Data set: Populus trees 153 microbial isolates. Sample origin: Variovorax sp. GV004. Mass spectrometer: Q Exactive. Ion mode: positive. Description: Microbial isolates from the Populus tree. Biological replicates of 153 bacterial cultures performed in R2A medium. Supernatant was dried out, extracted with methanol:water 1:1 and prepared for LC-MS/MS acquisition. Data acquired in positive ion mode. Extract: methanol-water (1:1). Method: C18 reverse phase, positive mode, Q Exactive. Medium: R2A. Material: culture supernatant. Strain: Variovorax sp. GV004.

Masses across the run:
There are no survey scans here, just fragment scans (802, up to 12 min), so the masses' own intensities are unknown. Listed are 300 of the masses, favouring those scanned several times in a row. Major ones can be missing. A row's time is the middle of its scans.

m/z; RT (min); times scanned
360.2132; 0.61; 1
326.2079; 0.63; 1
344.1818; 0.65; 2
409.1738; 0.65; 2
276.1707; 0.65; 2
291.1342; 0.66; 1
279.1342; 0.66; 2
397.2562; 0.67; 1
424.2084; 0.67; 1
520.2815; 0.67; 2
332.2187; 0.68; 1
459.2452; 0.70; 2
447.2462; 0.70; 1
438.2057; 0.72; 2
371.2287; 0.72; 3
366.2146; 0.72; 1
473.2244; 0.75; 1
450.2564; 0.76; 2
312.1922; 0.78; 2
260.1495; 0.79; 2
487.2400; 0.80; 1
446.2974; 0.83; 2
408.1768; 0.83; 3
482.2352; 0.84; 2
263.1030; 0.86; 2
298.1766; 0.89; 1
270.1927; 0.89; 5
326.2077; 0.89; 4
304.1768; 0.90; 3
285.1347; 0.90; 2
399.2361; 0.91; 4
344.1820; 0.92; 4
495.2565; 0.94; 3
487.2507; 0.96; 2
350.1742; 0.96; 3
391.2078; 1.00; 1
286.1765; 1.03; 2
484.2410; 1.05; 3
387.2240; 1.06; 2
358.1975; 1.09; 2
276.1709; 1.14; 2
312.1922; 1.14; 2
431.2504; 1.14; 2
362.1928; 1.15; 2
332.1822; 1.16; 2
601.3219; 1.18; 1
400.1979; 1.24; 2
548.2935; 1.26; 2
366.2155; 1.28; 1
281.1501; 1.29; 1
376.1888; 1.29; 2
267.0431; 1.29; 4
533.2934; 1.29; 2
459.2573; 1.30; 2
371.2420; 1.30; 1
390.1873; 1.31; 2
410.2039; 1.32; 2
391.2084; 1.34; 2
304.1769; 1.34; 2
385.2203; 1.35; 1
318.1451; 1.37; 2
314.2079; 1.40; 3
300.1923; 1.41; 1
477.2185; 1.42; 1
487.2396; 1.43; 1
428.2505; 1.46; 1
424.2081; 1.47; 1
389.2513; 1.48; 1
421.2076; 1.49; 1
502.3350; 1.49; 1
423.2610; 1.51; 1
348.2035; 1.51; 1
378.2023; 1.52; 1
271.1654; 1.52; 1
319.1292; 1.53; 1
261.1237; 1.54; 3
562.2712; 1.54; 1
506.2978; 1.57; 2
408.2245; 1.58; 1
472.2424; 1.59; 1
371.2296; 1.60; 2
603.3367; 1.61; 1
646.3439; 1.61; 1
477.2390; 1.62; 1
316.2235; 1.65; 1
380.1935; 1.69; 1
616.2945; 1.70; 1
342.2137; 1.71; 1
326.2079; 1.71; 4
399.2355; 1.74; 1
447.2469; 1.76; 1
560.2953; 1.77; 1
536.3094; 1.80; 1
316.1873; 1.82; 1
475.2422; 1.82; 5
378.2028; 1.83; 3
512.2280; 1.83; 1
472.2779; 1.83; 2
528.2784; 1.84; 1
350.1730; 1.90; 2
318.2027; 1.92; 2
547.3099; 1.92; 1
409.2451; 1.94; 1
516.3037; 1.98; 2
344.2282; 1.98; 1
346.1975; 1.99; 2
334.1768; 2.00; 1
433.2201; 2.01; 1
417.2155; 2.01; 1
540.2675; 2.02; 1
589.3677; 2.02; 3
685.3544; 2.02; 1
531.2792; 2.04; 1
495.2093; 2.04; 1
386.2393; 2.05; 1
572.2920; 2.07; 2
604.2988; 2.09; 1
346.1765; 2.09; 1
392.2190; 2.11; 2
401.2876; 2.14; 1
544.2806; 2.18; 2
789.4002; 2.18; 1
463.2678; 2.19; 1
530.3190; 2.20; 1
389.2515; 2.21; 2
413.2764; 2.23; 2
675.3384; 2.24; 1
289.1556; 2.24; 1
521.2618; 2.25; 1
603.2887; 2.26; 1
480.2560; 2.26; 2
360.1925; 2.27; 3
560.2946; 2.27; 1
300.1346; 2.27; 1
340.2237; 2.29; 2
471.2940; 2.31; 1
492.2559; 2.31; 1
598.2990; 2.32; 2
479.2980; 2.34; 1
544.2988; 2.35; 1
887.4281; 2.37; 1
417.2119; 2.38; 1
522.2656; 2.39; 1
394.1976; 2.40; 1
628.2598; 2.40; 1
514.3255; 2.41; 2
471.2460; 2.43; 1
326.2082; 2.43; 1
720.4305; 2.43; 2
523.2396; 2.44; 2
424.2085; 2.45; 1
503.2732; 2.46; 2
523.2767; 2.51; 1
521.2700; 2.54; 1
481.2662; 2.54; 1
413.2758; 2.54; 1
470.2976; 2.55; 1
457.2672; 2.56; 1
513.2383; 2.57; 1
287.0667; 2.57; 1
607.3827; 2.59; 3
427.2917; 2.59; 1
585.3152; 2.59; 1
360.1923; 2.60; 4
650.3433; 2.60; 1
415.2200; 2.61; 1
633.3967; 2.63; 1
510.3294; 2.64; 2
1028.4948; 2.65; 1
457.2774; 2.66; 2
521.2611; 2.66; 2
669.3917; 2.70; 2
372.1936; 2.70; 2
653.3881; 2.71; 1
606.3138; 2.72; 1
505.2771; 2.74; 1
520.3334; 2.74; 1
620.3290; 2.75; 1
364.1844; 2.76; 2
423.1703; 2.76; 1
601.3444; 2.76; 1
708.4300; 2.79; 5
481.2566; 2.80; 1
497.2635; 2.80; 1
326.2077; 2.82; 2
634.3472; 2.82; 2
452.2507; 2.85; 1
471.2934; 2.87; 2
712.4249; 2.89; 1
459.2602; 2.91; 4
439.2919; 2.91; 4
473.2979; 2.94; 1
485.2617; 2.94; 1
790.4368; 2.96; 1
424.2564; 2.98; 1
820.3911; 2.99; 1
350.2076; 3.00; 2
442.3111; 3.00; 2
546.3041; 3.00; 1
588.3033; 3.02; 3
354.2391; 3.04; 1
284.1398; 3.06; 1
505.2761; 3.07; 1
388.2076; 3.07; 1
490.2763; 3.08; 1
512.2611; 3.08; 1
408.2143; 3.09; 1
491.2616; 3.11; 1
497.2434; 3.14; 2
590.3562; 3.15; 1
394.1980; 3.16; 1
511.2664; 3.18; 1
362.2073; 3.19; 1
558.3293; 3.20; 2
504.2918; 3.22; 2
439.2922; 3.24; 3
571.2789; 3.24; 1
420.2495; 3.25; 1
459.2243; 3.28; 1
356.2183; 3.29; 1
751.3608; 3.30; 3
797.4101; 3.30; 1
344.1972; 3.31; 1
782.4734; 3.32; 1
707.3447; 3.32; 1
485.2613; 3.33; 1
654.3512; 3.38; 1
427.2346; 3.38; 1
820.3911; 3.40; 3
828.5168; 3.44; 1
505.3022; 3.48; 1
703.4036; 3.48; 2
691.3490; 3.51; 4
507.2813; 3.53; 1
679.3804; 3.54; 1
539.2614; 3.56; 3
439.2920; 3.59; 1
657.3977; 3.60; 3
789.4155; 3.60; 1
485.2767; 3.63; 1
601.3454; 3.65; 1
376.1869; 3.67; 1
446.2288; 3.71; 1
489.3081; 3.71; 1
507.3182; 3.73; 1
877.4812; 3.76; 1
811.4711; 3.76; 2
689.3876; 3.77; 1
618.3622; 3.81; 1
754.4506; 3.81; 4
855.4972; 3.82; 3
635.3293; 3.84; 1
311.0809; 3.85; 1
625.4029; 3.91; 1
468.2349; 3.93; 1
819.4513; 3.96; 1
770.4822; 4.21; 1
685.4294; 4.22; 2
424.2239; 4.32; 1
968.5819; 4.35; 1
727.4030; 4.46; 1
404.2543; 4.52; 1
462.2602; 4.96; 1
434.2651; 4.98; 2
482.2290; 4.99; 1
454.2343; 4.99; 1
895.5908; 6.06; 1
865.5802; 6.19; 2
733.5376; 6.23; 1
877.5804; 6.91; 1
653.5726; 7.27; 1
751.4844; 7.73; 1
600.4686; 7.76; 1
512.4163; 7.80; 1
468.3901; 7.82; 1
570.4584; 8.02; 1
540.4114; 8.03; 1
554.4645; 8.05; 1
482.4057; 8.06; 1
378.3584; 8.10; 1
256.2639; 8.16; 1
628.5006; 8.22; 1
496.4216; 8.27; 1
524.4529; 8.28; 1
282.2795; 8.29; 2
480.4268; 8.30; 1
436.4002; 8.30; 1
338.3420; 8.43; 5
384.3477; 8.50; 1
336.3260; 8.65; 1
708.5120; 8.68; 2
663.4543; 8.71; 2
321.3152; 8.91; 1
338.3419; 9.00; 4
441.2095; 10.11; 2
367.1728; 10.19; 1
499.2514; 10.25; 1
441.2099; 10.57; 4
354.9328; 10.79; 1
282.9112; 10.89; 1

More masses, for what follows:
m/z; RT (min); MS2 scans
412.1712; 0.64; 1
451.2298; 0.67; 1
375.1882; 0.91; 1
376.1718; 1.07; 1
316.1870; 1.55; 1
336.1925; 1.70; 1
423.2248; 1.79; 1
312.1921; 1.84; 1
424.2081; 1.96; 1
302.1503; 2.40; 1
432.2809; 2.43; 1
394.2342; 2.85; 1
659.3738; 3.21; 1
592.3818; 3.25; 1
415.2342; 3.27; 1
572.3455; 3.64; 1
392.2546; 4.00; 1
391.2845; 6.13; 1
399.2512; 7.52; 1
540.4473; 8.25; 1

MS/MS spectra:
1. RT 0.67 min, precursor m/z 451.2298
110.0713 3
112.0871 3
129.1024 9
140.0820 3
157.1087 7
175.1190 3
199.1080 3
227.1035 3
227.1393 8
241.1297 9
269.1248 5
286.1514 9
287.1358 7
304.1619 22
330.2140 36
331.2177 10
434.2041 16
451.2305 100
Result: Assigned product ions: 330.2140 C14H28N5O4+, 304.1619 C11H22N5O5+. [M+H]+ of C20H30N6O6; a weak lead is Arg-Glu-Phe, NC(N)=NCCCC(N)C(=O)NC(CCC(=O)O)C(=O)NC(Cc1ccccc1)C(=O)O or something close to it. Confidence 0.52.
Structure candidates for C20H30N6O6 [M+H]+, most likely first:
- Arg-Glu-Phe, NC(N)=NCCCC(N)C(=O)NC(CCC(=O)O)C(=O)NC(Cc1ccccc1)C(=O)O, p=0.22
- other, p=0.78

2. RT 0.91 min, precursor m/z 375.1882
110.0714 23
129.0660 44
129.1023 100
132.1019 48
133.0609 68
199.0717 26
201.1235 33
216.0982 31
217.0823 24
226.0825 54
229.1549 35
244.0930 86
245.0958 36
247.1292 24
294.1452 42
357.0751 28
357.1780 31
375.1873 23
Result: Fragments: 294.1452 C14H20N3O4+, 244.0930 C9H14N3O5+, 226.0825 C9H12N3O4+, 133.0609 C4H9N2O3+, 132.1019 C6H14NO2+, 129.0660 C5H9N2O2+. [M+H]+ of C15H26N4O7; a weak lead is Glu-Asn-Ile, CCC(C)C(NC(=O)C(CC(N)=O)NC(=O)C(N)CCC(=O)O)C(=O)O or something close to it. Confidence 0.50.

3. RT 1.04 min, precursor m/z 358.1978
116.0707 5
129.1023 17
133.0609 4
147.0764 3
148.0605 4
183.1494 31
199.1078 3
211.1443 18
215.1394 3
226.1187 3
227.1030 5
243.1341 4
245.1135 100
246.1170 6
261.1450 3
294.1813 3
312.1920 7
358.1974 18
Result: [M+H]+ of C16H27N3O6; a weak lead is Ile-Pro-Glu, CCC(C)C(N)C(=O)N1CCCC1C(=O)NC(CCC(=O)O)C(=O)O or something close to it. Confidence 0.52.
Structure candidates for C16H27N3O6 [M+H]+, most likely first:
- Ile-Pro-Glu, CCC(C)C(N)C(=O)N1CCCC1C(=O)NC(CCC(=O)O)C(=O)O, p=0.16
- Leu-Pro-Glu, CC(C)CC(N)C(=O)N1CCCC1C(=O)NC(CCC(=O)O)C(=O)O, p=0.10
- other, p=0.74

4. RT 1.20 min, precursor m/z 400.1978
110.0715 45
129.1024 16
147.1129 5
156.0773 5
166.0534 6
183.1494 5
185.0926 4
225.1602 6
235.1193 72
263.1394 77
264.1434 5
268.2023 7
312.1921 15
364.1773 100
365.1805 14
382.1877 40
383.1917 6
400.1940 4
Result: [M+H]+ of C20H25N5O4; a weak lead is NC(Cc1cnc[nH]1)C(=O)N1CCCC1C(=O)NC(Cc1ccccc1)C(=O)O or something close to it. Confidence 0.62. Class: Polypeptides.

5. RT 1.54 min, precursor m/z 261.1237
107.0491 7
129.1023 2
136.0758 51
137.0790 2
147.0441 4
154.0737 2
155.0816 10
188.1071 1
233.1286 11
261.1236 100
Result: Neutral losses: CO (carbon monoxide) to 233.1286. Marker ions: 136.0758 tyrosine immonium, 107.0491 hydroxybenzyl. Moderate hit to cyclo(tyrosyl-prolyl), O=C1C(Cc2ccc(O)cc2)N=C(O)C2CCCN12; C14H16N2O3 as [M+H]+. The formula is firmer than the structure. Belongs to Carboxylic acids and derivatives.

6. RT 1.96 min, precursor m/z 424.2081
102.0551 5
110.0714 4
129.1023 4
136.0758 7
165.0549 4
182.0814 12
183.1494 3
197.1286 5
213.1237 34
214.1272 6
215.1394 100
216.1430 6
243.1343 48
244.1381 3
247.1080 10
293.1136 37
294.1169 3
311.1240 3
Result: Fragments: 293.1136 C14H17N2O5+, 243.1343 C11H19N2O4+, 215.1394 C10H19N2O3+, 213.1237 C10H17N2O3+. [M+H]+ of C20H29N3O7; a weak lead is Ile-Tyr-Glu, CCC(C)C(N)C(=O)NC(Cc1ccc(O)cc1)C(=O)NC(CCC(=O)O)C(=O)O or something close to it. Confidence 0.52.

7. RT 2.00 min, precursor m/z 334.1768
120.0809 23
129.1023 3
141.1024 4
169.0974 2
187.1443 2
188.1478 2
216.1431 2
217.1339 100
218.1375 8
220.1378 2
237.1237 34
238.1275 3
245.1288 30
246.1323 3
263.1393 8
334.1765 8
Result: Assigned ions: 237.1237 C12H17N2O3+, 217.1339 C13H17N2O+. [M+H]+ of C17H23N3O4; a weak lead is Pro-Phe-Ala, CC(NC(=O)C(Cc1ccccc1)NC(=O)C1CCCN1)C(=O)O or something close to it. Confidence 0.52. Class: Polypeptides.
Structure candidates for C17H23N3O4 [M+H]+, most likely first:
- Pro-Phe-Ala, CC(NC(=O)C(Cc1ccccc1)NC(=O)C1CCCN1)C(=O)O, p=0.39
- other, p=0.61

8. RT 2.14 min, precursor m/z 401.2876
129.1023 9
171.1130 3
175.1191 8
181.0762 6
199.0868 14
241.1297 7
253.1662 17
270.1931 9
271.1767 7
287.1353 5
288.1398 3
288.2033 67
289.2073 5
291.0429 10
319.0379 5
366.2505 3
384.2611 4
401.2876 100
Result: Fragment formulas: 288.2033 C12H26N5O3+, 253.1662 C12H21N4O2+. [M+H]+ of C18H36N6O4; probably leucylisoleucylarginine, CCC(C)C(NC(=O)C(N)CC(C)C)C(=O)NC(CCCN=C(N)N)C(=O)O or a near isomer. Confidence 0.71.

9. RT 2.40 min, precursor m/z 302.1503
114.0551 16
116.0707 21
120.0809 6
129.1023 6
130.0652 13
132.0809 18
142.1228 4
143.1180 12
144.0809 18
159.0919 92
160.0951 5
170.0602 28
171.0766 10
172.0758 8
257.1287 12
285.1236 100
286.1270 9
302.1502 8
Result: [M+H]+ of C16H19N3O3. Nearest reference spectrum trp-pro, NC(Cc1c[nH]c2ccccc12)C(=O)N1CCCC1C(=O)O; the fit is partial, so an isomer is as likely. Belongs to Organic acids and derivatives / Carboxylic acids and derivatives.

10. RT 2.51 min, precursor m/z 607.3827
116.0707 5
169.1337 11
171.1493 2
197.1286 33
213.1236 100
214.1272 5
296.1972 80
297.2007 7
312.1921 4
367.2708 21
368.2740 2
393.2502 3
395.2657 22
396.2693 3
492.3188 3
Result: Assigned product ions: 296.1972 C15H26N3O3+, 213.1236 C10H17N2O3+. [M+H]+ of C30H50N6O7; a weak lead is CC(C)C(NC(=O)C1CCCN1)C(=O)NC(C(=O)NC(C(=O)N1CCCC1C(=O)N1CCCC1C(=O)O)C(C)C)C(C)C or something close to it. Confidence 0.65. Class: Polypeptides.

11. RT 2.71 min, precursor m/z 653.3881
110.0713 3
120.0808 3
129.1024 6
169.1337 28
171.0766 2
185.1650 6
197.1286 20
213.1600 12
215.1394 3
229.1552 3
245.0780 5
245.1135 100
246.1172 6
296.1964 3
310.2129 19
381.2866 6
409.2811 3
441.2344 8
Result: [M+H]+ of C31H52N6O9; a weak lead is CC(C)CC(NC(=O)C(N)C(C)C)C(=O)N1CCCC1C(=O)NC(C(=O)N1CCCC1C(=O)NC(CCC(=O)O)C(=O)O)C(C)C or something close to it. Confidence 0.57.

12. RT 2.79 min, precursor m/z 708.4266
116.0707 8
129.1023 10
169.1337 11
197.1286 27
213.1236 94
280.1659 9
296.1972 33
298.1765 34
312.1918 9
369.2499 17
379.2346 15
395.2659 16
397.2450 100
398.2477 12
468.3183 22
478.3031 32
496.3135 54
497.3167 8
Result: [M+H]+ of C34H57N7O9; probably CC(C)C(NC(=O)C(NC(=O)C1CCCN1C(=O)C(N)C(C)O)C(C)C)C(=O)NC(C(=O)N1CCCC1C(=O)N1CCCC1C(=O)O)C(C)C or a near isomer. Confidence 0.80. Class: Polypeptides.

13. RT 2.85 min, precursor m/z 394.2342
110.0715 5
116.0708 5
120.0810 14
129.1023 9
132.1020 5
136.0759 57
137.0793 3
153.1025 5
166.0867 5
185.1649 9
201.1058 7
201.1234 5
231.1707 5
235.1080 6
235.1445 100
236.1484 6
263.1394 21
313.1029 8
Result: [M+H]+ of C20H31N3O5; a weak lead is Tyr-Val-Leu, CC(C)CC(NC(=O)C(NC(=O)C(N)Cc1ccc(O)cc1)C(C)C)C(=O)O or something close to it. Confidence 0.51.

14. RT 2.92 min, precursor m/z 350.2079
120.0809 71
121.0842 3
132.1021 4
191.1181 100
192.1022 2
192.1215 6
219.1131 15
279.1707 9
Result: [M+H]+ of C18H27N3O4; a weak lead is Ala-Phe-Leu, CC(C)CC(NC(=O)C(Cc1ccccc1)NC(=O)C(C)N)C(=O)O or something close to it. Confidence 0.51.
Structure candidates for C18H27N3O4 [M+H]+, most likely first:
- Ala-Phe-Leu, CC(C)CC(NC(=O)C(Cc1ccccc1)NC(=O)C(C)N)C(=O)O, p=0.11
- Ala-Phe-Ile, CCC(C)C(NC(=O)C(Cc1ccccc1)NC(=O)C(C)N)C(=O)O, p=0.06
- other, p=0.83

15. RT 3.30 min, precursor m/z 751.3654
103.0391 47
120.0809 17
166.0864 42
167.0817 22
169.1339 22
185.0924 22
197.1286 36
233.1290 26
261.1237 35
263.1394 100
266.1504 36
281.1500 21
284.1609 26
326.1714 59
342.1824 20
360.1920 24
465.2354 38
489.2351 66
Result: Assigned ions: 489.2351 C24H33N4O7+, 326.1714 C15H24N3O5+, 263.1394 C14H19N2O3+. [M+H]+ of C38H50N6O10; a weak lead is CC(C)C(NC(=O)C1CCCN1C(=O)C(N)Cc1ccc(O)cc1)C(=O)NC(CCC(=O)O)C(=O)N1CCCC1C(=O)NC(Cc1ccccc1)C(=O)O or something close to it. Confidence 0.51. Class: Carboxylic acids and derivatives.
Structure candidates for C38H50N6O10 [M+H]+, most likely first:
- CC(C)C(NC(=O)C1CCCN1C(=O)C(N)Cc1ccc(O)cc1)C(=O)NC(CCC(=O)O)C(=O)N1CCCC1C(=O)NC(Cc1ccccc1)C(=O)O, p=0.22
- CC(C)C(NC(=O)C(N)Cc1ccc(O)cc1)C(=O)N1CCCC1C(=O)NC(CCC(=O)O)C(=O)N1CCCC1C(=O)NC(Cc1ccccc1)C(=O)O, p=0.05
- other, p=0.73

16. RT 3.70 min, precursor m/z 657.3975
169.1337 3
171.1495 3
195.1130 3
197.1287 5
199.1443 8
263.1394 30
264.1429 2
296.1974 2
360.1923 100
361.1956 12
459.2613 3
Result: [M+H]+ of C34H52N6O7; probably CC(C)C(N)C(=O)NC(C(=O)NC(C(=O)N1CCCC1C(=O)N1CCCC1C(=O)NC(Cc1ccccc1)C(=O)O)C(C)C)C(C)C or a near isomer. Confidence 0.72. Class: Polypeptides.

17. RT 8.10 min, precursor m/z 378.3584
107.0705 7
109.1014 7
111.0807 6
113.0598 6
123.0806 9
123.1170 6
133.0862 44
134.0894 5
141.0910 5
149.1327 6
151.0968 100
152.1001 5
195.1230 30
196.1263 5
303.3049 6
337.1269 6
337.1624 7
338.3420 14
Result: [M+NH4]+ of C21H44O4; a weak lead is 2-[2-(2-pentadecoxyethoxy)ethoxy]ethanol, CCCCCCCCCCCCCCCOCCOCCOCCO or something close to it. Confidence 0.55.

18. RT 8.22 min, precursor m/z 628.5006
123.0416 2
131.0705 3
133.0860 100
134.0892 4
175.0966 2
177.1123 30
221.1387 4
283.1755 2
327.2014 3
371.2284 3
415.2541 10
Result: [M+NH4]+ of C32H66O10; a weak lead is CCCCCCCCCCCCCCOCCOCCOCCOCCOCCOCCOCCOCCOCCO or something close to it. Confidence 0.52. Class: Organooxygen compounds.

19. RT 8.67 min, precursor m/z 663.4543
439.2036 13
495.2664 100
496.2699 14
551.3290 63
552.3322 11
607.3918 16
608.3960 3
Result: Level 2: Tris(2,4-di-tert-butylphenyl)phosphate | C42H63O4P | [M+H]+ | CC(C)(C)c1cc(C(C)(C)C)ccc1OP(=O)(Oc1ccc(C(C)(C)C)cc1C(C)(C)C)Oc1ccc(C(C)(C)C)cc1C(C)(C)C. Class: Organic acids and derivatives > Organic phosphoric acids and derivatives.

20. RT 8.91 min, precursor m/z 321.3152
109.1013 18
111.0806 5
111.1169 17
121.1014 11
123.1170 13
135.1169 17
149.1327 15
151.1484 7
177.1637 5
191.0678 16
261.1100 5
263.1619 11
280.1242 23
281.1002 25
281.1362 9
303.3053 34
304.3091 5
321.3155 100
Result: A weak lead: FA 22:1, C22H42O2, [M+H-H2O]+. Confidence 0.57.

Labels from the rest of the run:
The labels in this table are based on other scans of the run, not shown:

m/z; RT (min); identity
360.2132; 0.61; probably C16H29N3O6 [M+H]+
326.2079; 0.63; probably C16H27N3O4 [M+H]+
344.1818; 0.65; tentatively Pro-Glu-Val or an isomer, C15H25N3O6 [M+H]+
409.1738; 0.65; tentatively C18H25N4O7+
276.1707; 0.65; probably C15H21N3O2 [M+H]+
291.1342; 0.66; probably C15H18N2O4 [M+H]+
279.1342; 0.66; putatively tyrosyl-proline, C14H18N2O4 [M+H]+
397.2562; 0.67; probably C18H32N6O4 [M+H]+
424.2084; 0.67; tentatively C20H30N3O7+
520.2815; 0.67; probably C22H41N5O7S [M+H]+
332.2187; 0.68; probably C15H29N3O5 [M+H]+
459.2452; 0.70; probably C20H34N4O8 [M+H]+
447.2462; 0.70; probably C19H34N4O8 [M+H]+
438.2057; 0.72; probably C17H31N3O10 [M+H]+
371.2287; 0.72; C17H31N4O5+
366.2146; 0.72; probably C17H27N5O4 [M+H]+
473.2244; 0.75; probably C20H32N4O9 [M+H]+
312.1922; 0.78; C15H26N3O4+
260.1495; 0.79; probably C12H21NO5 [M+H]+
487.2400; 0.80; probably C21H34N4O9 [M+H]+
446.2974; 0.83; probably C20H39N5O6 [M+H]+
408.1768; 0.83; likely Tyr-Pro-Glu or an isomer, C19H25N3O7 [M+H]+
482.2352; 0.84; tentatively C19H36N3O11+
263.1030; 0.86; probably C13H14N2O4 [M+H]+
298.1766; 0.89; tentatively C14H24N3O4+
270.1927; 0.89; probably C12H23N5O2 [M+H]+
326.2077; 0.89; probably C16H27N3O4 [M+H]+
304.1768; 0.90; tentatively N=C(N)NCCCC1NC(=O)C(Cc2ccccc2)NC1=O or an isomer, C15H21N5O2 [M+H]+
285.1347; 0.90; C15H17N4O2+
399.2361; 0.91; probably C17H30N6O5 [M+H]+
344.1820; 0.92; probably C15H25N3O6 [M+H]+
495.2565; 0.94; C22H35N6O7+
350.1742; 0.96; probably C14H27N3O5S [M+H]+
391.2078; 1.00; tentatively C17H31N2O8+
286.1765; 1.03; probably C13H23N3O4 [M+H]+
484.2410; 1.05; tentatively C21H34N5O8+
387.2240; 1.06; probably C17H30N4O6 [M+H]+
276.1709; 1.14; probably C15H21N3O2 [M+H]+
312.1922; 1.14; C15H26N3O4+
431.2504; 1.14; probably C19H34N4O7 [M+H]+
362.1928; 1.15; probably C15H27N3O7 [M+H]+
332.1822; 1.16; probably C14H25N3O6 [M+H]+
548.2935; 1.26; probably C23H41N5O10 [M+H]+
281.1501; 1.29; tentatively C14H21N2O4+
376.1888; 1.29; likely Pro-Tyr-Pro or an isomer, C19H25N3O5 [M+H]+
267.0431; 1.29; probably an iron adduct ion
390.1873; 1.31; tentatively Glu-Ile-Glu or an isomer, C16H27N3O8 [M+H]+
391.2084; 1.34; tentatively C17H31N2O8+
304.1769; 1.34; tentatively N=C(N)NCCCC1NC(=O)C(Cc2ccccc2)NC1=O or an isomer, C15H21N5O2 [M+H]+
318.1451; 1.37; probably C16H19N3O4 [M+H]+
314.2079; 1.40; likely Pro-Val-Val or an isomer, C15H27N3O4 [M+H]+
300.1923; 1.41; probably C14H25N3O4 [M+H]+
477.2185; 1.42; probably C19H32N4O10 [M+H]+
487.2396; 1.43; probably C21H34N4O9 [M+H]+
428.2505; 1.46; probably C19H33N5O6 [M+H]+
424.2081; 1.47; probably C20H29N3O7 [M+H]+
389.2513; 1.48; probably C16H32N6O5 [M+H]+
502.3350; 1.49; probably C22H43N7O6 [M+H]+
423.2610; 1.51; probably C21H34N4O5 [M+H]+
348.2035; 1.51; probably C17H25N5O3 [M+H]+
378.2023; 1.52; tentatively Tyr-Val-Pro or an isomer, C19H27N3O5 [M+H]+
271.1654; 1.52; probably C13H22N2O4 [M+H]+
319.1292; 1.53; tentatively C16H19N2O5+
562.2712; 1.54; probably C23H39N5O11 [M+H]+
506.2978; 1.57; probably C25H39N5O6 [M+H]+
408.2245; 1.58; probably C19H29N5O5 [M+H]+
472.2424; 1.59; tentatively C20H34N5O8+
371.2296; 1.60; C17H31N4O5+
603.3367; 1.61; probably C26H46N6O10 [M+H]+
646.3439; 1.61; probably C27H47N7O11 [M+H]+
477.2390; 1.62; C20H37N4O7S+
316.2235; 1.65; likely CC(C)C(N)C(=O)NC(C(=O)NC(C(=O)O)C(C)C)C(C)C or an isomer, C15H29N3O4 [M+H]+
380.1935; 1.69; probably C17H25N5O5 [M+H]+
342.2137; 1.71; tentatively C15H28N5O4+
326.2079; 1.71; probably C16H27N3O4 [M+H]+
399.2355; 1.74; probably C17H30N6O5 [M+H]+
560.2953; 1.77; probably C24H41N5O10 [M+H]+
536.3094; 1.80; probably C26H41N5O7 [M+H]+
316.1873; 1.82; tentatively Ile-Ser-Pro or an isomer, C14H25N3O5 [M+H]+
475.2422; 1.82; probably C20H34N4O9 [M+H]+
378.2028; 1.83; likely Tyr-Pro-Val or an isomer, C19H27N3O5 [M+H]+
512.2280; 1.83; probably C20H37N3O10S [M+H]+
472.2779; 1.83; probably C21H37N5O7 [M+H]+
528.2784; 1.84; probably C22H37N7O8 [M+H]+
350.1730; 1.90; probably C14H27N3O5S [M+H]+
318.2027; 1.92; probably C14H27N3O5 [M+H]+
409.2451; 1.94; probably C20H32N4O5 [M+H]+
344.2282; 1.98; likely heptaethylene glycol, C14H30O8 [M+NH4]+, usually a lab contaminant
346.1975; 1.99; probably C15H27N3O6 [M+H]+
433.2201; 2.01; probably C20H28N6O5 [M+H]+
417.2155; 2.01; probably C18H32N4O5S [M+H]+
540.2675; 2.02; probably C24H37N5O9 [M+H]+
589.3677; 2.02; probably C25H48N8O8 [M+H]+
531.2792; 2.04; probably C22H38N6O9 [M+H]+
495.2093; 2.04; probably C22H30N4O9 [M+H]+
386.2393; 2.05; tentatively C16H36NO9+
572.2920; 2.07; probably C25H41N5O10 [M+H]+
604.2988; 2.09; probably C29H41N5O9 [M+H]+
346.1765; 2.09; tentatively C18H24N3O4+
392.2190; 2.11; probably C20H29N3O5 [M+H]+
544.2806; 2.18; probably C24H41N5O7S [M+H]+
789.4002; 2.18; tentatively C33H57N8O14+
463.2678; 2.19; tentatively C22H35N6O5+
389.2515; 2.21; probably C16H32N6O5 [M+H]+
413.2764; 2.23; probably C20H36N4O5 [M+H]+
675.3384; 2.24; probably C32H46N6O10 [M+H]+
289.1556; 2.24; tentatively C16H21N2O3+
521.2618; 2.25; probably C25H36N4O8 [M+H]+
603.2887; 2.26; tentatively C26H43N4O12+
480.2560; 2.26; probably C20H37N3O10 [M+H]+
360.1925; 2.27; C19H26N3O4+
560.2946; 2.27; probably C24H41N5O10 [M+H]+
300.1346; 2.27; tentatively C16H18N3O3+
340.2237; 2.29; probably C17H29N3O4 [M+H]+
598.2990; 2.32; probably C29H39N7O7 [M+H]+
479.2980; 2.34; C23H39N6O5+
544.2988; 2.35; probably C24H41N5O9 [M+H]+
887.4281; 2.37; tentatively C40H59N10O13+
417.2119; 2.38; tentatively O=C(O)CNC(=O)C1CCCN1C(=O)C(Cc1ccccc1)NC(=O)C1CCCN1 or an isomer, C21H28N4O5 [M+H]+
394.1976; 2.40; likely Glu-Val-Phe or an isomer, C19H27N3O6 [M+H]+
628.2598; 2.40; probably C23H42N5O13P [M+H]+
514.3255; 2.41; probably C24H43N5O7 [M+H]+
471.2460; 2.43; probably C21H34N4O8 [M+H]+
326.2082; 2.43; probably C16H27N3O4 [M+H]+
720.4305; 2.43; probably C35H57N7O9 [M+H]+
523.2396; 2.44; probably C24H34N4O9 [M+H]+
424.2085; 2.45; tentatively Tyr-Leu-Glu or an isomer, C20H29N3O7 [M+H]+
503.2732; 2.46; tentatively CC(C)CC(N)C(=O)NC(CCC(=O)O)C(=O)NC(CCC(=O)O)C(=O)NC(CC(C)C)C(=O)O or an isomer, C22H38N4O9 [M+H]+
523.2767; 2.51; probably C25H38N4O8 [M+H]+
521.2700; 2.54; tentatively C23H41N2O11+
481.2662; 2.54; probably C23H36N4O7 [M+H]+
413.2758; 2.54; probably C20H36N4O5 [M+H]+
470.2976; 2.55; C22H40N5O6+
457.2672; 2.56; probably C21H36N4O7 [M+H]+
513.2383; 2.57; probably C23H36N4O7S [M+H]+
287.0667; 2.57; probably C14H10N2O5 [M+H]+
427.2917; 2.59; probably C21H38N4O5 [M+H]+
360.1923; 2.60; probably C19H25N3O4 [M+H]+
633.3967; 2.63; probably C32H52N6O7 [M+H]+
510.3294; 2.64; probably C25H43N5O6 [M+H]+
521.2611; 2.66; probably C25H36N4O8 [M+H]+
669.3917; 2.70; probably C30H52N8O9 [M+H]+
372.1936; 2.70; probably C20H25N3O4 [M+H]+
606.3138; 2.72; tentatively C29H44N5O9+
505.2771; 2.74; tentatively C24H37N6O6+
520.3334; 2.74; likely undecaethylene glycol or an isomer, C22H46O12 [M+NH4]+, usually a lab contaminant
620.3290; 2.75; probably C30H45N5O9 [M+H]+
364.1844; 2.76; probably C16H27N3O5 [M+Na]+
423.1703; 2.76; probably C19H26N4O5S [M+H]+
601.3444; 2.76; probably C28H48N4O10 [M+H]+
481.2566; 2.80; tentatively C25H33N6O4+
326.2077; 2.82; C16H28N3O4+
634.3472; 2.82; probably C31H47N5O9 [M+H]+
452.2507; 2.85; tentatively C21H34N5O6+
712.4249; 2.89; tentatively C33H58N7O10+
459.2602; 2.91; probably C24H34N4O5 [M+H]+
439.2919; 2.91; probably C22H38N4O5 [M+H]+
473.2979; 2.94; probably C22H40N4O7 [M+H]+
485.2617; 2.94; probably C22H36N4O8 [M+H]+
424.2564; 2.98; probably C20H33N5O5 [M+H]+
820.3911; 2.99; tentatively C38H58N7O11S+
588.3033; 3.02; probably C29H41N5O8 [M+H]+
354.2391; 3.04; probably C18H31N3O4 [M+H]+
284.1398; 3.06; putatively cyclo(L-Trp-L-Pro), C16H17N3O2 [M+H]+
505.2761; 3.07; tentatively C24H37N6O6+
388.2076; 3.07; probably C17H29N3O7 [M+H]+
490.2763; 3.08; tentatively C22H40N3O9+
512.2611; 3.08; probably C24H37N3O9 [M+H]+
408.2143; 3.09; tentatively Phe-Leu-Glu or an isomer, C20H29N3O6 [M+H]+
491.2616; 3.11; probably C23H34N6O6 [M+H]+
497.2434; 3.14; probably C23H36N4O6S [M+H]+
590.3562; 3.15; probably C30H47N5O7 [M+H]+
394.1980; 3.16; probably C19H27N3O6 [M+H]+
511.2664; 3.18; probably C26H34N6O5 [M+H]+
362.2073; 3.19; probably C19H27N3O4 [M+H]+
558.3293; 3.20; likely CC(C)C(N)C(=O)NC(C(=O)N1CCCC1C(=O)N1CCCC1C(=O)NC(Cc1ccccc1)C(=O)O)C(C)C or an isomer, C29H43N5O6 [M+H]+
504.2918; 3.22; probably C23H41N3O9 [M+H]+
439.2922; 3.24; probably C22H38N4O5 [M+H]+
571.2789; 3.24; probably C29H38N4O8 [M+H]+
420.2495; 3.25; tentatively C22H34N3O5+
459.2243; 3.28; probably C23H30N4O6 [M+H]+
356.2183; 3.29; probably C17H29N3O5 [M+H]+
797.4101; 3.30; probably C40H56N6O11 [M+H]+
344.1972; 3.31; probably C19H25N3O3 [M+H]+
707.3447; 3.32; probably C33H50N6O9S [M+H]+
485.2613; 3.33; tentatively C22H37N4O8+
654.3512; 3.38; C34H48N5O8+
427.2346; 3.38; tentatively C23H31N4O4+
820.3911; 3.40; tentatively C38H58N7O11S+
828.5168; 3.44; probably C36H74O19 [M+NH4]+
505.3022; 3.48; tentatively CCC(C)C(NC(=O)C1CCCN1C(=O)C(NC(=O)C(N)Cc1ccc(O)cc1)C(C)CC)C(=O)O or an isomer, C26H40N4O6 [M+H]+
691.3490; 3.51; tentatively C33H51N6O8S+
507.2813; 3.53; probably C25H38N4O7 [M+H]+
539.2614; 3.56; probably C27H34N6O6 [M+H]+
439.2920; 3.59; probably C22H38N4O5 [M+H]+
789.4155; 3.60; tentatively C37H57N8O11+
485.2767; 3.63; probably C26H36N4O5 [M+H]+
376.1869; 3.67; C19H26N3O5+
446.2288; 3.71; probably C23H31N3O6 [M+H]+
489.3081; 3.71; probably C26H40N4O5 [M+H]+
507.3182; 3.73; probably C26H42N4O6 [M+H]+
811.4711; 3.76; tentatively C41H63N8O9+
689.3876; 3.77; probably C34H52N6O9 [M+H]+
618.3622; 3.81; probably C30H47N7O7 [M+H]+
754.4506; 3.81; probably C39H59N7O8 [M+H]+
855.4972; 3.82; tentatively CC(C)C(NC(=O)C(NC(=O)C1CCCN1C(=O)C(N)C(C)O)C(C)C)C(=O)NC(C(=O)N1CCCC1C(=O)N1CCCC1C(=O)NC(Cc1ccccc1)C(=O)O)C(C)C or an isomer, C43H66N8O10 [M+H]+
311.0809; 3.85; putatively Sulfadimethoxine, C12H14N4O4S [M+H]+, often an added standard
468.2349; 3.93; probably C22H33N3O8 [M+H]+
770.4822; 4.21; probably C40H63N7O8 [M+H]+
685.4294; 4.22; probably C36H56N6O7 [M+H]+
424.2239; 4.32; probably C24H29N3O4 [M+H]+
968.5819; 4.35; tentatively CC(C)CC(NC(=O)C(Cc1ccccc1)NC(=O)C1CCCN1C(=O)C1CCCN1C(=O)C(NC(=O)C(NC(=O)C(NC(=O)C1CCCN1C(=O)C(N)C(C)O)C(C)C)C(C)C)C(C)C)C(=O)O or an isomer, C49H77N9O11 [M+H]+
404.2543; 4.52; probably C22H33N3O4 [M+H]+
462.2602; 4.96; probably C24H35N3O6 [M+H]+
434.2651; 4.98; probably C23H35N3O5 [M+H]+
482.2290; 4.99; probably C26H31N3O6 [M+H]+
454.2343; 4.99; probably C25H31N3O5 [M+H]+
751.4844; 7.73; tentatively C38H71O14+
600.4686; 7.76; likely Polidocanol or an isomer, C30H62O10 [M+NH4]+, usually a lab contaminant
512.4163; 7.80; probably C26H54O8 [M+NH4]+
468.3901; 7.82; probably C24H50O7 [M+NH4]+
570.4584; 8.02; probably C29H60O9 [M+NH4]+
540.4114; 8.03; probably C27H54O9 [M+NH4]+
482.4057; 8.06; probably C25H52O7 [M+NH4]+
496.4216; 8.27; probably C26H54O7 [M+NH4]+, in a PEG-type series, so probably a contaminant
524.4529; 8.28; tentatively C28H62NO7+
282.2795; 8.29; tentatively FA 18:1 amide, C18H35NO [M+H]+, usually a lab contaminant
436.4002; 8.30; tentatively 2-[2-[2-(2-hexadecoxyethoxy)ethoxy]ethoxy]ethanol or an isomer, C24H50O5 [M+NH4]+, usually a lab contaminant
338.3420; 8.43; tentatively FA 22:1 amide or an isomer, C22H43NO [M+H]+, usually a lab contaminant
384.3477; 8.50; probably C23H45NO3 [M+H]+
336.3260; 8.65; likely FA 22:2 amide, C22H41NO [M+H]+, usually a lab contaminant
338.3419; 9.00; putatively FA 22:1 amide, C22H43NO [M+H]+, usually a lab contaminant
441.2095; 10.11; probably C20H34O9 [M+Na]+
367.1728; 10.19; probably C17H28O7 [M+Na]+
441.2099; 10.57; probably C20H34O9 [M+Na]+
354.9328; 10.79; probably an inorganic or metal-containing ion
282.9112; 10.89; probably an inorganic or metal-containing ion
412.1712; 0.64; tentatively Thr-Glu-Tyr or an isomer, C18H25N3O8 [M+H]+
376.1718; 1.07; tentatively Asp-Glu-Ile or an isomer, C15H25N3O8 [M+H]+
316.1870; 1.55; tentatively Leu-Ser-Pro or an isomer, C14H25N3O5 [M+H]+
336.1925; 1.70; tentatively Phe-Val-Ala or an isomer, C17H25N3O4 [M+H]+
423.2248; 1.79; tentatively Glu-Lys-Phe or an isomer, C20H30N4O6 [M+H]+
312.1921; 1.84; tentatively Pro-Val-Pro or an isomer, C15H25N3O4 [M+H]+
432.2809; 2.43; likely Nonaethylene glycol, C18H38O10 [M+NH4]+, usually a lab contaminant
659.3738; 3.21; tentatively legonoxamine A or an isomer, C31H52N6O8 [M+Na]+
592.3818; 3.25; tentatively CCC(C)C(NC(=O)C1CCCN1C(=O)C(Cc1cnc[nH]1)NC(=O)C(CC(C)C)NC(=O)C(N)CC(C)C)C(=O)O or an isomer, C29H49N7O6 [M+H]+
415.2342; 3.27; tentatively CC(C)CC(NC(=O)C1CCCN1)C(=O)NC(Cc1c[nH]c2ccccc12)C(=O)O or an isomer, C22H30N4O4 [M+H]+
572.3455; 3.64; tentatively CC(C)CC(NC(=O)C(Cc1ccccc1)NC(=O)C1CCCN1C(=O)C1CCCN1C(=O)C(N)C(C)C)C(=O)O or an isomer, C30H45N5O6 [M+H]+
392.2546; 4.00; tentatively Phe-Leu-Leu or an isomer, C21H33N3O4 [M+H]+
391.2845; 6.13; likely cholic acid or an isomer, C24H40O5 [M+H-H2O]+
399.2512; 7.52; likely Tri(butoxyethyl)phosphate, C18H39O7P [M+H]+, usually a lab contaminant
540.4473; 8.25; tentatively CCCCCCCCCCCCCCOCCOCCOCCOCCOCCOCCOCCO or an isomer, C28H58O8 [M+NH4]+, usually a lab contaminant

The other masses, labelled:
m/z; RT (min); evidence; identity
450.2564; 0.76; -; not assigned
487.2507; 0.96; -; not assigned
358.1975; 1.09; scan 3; tentatively Ile-Pro-Glu or an isomer, C16H27N3O6 [M+H]+
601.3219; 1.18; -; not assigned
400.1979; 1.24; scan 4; tentatively NC(Cc1cnc[nH]1)C(=O)N1CCCC1C(=O)NC(Cc1ccccc1)C(=O)O or an isomer, C20H25N5O4 [M+H]+
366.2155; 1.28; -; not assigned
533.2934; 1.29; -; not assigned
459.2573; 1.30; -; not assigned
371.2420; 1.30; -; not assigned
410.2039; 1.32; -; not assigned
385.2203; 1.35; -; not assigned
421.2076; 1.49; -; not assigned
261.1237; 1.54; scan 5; tentatively cyclo(tyrosyl-prolyl) or an isomer, C14H16N2O3 [M+H]+
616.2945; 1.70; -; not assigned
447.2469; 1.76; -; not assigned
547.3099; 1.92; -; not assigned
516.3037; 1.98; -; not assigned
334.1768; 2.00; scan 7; tentatively Pro-Phe-Ala or an isomer, C17H23N3O4 [M+H]+
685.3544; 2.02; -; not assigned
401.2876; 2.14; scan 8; likely leucylisoleucylarginine or an isomer, C18H36N6O4 [M+H]+
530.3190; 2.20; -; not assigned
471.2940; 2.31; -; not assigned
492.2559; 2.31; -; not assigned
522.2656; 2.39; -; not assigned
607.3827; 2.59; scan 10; tentatively CC(C)C(NC(=O)C1CCCN1)C(=O)NC(C(=O)NC(C(=O)N1CCCC1C(=O)N1CCCC1C(=O)O)C(C)C)C(C)C or an isomer, C30H50N6O7 [M+H]+
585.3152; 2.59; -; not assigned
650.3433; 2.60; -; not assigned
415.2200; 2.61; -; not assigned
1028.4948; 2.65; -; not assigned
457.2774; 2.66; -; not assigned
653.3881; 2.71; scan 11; tentatively CC(C)CC(NC(=O)C(N)C(C)C)C(=O)N1CCCC1C(=O)NC(C(=O)N1CCCC1C(=O)NC(CCC(=O)O)C(=O)O)C(C)C or an isomer, C31H52N6O9 [M+H]+
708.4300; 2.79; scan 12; likely CC(C)C(NC(=O)C(NC(=O)C1CCCN1C(=O)C(N)C(C)O)C(C)C)C(=O)NC(C(=O)N1CCCC1C(=O)N1CCCC1C(=O)O)C(C)C or an isomer, C34H57N7O9 [M+H]+
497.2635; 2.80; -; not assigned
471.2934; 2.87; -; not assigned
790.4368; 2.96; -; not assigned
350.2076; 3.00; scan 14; tentatively Ala-Phe-Leu or an isomer, C18H27N3O4 [M+H]+
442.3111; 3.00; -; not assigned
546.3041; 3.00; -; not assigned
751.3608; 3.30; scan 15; tentatively CC(C)C(NC(=O)C1CCCN1C(=O)C(N)Cc1ccc(O)cc1)C(=O)NC(CCC(=O)O)C(=O)N1CCCC1C(=O)NC(Cc1ccccc1)C(=O)O or an isomer, C38H50N6O10 [M+H]+
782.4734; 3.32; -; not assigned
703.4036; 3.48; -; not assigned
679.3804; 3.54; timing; probably [M+Na]+ of the molecule that gives 657.3977 (C34H52N6O7)
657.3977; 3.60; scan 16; likely CC(C)C(N)C(=O)NC(C(=O)NC(C(=O)N1CCCC1C(=O)N1CCCC1C(=O)NC(Cc1ccccc1)C(=O)O)C(C)C)C(C)C or an isomer, C34H52N6O7 [M+H]+
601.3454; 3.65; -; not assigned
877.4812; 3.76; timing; probably [M+Na]+ of the molecule that gives 855.4972 (C43H66N8O10)
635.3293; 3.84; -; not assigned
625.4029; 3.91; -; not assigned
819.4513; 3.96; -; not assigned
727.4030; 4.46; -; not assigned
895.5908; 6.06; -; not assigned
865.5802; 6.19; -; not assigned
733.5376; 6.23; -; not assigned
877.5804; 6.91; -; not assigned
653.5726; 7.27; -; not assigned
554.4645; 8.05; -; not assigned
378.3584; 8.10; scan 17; tentatively 2-[2-(2-pentadecoxyethoxy)ethoxy]ethanol or an isomer, C21H44O4 [M+NH4]+, usually a lab contaminant
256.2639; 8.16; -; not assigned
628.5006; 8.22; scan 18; tentatively CCCCCCCCCCCCCCOCCOCCOCCOCCOCCOCCOCCOCCOCCO or an isomer, C32H66O10 [M+NH4]+, usually a lab contaminant
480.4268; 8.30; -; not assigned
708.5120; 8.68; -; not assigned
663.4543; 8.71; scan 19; putatively Tris(2,4-di-tert-butylphenyl)phosphate, C42H63O4P [M+H]+, usually a lab contaminant
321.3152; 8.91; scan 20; tentatively FA 22:1, C22H42O2 [M+H-H2O]+
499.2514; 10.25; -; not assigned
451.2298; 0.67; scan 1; tentatively Arg-Glu-Phe or an isomer, C20H30N6O6 [M+H]+
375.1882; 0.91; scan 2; tentatively Glu-Asn-Ile or an isomer, C15H26N4O7 [M+H]+
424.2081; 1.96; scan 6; tentatively Ile-Tyr-Glu or an isomer, C20H29N3O7 [M+H]+
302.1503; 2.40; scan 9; tentatively trp-pro or an isomer, C16H19N3O3 [M+H]+
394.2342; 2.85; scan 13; tentatively Tyr-Val-Leu or an isomer, C20H31N3O5 [M+H]+

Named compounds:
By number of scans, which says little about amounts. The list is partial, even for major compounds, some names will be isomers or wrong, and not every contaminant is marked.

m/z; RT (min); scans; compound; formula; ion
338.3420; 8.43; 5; tentatively FA 22:1 amide or an isomer, usually a lab contaminant; C22H43NO; [M+H]+
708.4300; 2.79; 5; likely CC(C)C(NC(=O)C(NC(=O)C1CCCN1C(=O)C(N)C(C)O)C(C)C)C(=O)NC(C(=O)N1CCCC1C(=O)N1CCCC1C(=O)O)C(C)C or an isomer; C34H57N7O9; [M+H]+
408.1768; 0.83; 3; likely Tyr-Pro-Glu or an isomer; C19H25N3O7; [M+H]+
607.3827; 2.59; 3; tentatively CC(C)C(NC(=O)C1CCCN1)C(=O)NC(C(=O)NC(C(=O)N1CCCC1C(=O)N1CCCC1C(=O)O)C(C)C)C(C)C or an isomer; C30H50N6O7; [M+H]+
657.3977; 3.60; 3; likely CC(C)C(N)C(=O)NC(C(=O)NC(C(=O)N1CCCC1C(=O)N1CCCC1C(=O)NC(Cc1ccccc1)C(=O)O)C(C)C)C(C)C or an isomer; C34H52N6O7; [M+H]+
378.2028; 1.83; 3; likely Tyr-Pro-Val or an isomer; C19H27N3O5; [M+H]+
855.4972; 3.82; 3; tentatively CC(C)C(NC(=O)C(NC(=O)C1CCCN1C(=O)C(N)C(C)O)C(C)C)C(=O)NC(C(=O)N1CCCC1C(=O)N1CCCC1C(=O)NC(Cc1ccccc1)C(=O)O)C(C)C or an isomer; C43H66N8O10; [M+H]+
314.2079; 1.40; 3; likely Pro-Val-Val or an isomer; C15H27N3O4; [M+H]+
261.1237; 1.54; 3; tentatively cyclo(tyrosyl-prolyl) or an isomer; C14H16N2O3; [M+H]+
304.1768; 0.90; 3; tentatively N=C(N)NCCCC1NC(=O)C(Cc2ccccc2)NC1=O or an isomer; C15H21N5O2; [M+H]+
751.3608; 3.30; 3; tentatively CC(C)C(NC(=O)C1CCCN1C(=O)C(N)Cc1ccc(O)cc1)C(=O)NC(CCC(=O)O)C(=O)N1CCCC1C(=O)NC(Cc1ccccc1)C(=O)O or an isomer; C38H50N6O10; [M+H]+
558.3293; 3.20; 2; likely CC(C)C(N)C(=O)NC(C(=O)N1CCCC1C(=O)N1CCCC1C(=O)NC(Cc1ccccc1)C(=O)O)C(C)C or an isomer; C29H43N5O6; [M+H]+
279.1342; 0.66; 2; putatively tyrosyl-proline; C14H18N2O4; [M+H]+
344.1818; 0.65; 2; tentatively Pro-Glu-Val or an isomer; C15H25N3O6; [M+H]+
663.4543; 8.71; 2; putatively Tris(2,4-di-tert-butylphenyl)phosphate, usually a lab contaminant; C42H63O4P; [M+H]+
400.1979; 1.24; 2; tentatively NC(Cc1cnc[nH]1)C(=O)N1CCCC1C(=O)NC(Cc1ccccc1)C(=O)O or an isomer; C20H25N5O4; [M+H]+
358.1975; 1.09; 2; tentatively Ile-Pro-Glu or an isomer; C16H27N3O6; [M+H]+
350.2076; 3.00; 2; tentatively Ala-Phe-Leu or an isomer; C18H27N3O4; [M+H]+
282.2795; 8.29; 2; tentatively FA 18:1 amide, usually a lab contaminant; C18H35NO; [M+H]+
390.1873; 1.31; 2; tentatively Glu-Ile-Glu or an isomer; C16H27N3O8; [M+H]+
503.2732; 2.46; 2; tentatively CC(C)CC(N)C(=O)NC(CCC(=O)O)C(=O)NC(CCC(=O)O)C(=O)NC(CC(C)C)C(=O)O or an isomer; C22H38N4O9; [M+H]+
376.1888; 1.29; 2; likely Pro-Tyr-Pro or an isomer; C19H25N3O5; [M+H]+
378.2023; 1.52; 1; tentatively Tyr-Val-Pro or an isomer; C19H27N3O5; [M+H]+
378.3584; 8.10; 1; tentatively 2-[2-(2-pentadecoxyethoxy)ethoxy]ethanol or an isomer, usually a lab contaminant; C21H44O4; [M+NH4]+
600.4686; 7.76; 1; likely Polidocanol or an isomer, usually a lab contaminant; C30H62O10; [M+NH4]+
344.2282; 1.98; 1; likely heptaethylene glycol, usually a lab contaminant; C14H30O8; [M+NH4]+
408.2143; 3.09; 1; tentatively Phe-Leu-Glu or an isomer; C20H29N3O6; [M+H]+
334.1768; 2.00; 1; tentatively Pro-Phe-Ala or an isomer; C17H23N3O4; [M+H]+
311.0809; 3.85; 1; putatively Sulfadimethoxine, often an added standard; C12H14N4O4S; [M+H]+
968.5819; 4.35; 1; tentatively CC(C)CC(NC(=O)C(Cc1ccccc1)NC(=O)C1CCCN1C(=O)C1CCCN1C(=O)C(NC(=O)C(NC(=O)C(NC(=O)C1CCCN1C(=O)C(N)C(C)O)C(C)C)C(C)C)C(C)C)C(=O)O or an isomer; C49H77N9O11; [M+H]+
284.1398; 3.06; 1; putatively cyclo(L-Trp-L-Pro); C16H17N3O2; [M+H]+
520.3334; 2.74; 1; likely undecaethylene glycol or an isomer, usually a lab contaminant; C22H46O12; [M+NH4]+
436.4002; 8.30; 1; tentatively 2-[2-[2-(2-hexadecoxyethoxy)ethoxy]ethoxy]ethanol or an isomer, usually a lab contaminant; C24H50O5; [M+NH4]+
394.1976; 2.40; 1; likely Glu-Val-Phe or an isomer; C19H27N3O6; [M+H]+
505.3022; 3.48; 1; tentatively CCC(C)C(NC(=O)C1CCCN1C(=O)C(NC(=O)C(N)Cc1ccc(O)cc1)C(C)CC)C(=O)O or an isomer; C26H40N4O6; [M+H]+
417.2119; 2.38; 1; tentatively O=C(O)CNC(=O)C1CCCN1C(=O)C(Cc1ccccc1)NC(=O)C1CCCN1 or an isomer; C21H28N4O5; [M+H]+
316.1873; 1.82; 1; tentatively Ile-Ser-Pro or an isomer; C14H25N3O5; [M+H]+
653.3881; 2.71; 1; tentatively CC(C)CC(NC(=O)C(N)C(C)C)C(=O)N1CCCC1C(=O)NC(C(=O)N1CCCC1C(=O)NC(CCC(=O)O)C(=O)O)C(C)C or an isomer; C31H52N6O9; [M+H]+
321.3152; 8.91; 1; tentatively FA 22:1; C22H42O2; [M+H-H2O]+
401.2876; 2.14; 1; likely leucylisoleucylarginine or an isomer; C18H36N6O4; [M+H]+
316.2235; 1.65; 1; likely CC(C)C(N)C(=O)NC(C(=O)NC(C(=O)O)C(C)C)C(C)C or an isomer; C15H29N3O4; [M+H]+
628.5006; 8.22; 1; tentatively CCCCCCCCCCCCCCOCCOCCOCCOCCOCCOCCOCCOCCOCCO or an isomer, usually a lab contaminant; C32H66O10; [M+NH4]+
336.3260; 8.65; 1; likely FA 22:2 amide, usually a lab contaminant; C22H41NO; [M+H]+
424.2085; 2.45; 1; tentatively Tyr-Leu-Glu or an isomer; C20H29N3O7; [M+H]+
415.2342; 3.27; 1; tentatively CC(C)CC(NC(=O)C1CCCN1)C(=O)NC(Cc1c[nH]c2ccccc12)C(=O)O or an isomer; C22H30N4O4; [M+H]+
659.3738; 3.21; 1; tentatively legonoxamine A or an isomer; C31H52N6O8; [M+Na]+
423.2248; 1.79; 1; tentatively Glu-Lys-Phe or an isomer; C20H30N4O6; [M+H]+
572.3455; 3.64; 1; tentatively CC(C)CC(NC(=O)C(Cc1ccccc1)NC(=O)C1CCCN1C(=O)C1CCCN1C(=O)C(N)C(C)C)C(=O)O or an isomer; C30H45N5O6; [M+H]+
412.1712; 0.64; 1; tentatively Thr-Glu-Tyr or an isomer; C18H25N3O8; [M+H]+
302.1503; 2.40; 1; tentatively trp-pro or an isomer; C16H19N3O3; [M+H]+
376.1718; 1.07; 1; tentatively Asp-Glu-Ile or an isomer; C15H25N3O8; [M+H]+
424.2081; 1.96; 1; tentatively Ile-Tyr-Glu or an isomer; C20H29N3O7; [M+H]+
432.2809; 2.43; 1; likely Nonaethylene glycol, usually a lab contaminant; C18H38O10; [M+NH4]+
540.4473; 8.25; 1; tentatively CCCCCCCCCCCCCCOCCOCCOCCOCCOCCOCCOCCO or an isomer, usually a lab contaminant; C28H58O8; [M+NH4]+
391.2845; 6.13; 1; likely cholic acid or an isomer; C24H40O5; [M+H-H2O]+
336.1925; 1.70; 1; tentatively Phe-Val-Ala or an isomer; C17H25N3O4; [M+H]+
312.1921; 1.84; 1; tentatively Pro-Val-Pro or an isomer; C15H25N3O4; [M+H]+
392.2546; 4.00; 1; tentatively Phe-Leu-Leu or an isomer; C21H33N3O4; [M+H]+
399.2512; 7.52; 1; likely Tri(butoxyethyl)phosphate, usually a lab contaminant; C18H39O7P; [M+H]+
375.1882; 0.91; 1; tentatively Glu-Asn-Ile or an isomer; C15H26N4O7; [M+H]+
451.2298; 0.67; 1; tentatively Arg-Glu-Phe or an isomer; C20H30N6O6; [M+H]+
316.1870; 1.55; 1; tentatively Leu-Ser-Pro or an isomer; C14H25N3O5; [M+H]+
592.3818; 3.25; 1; tentatively CCC(C)C(NC(=O)C1CCCN1C(=O)C(Cc1cnc[nH]1)NC(=O)C(CC(C)C)NC(=O)C(N)CC(C)C)C(=O)O or an isomer; C29H49N7O6; [M+H]+
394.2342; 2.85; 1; tentatively Tyr-Val-Leu or an isomer; C20H31N3O5; [M+H]+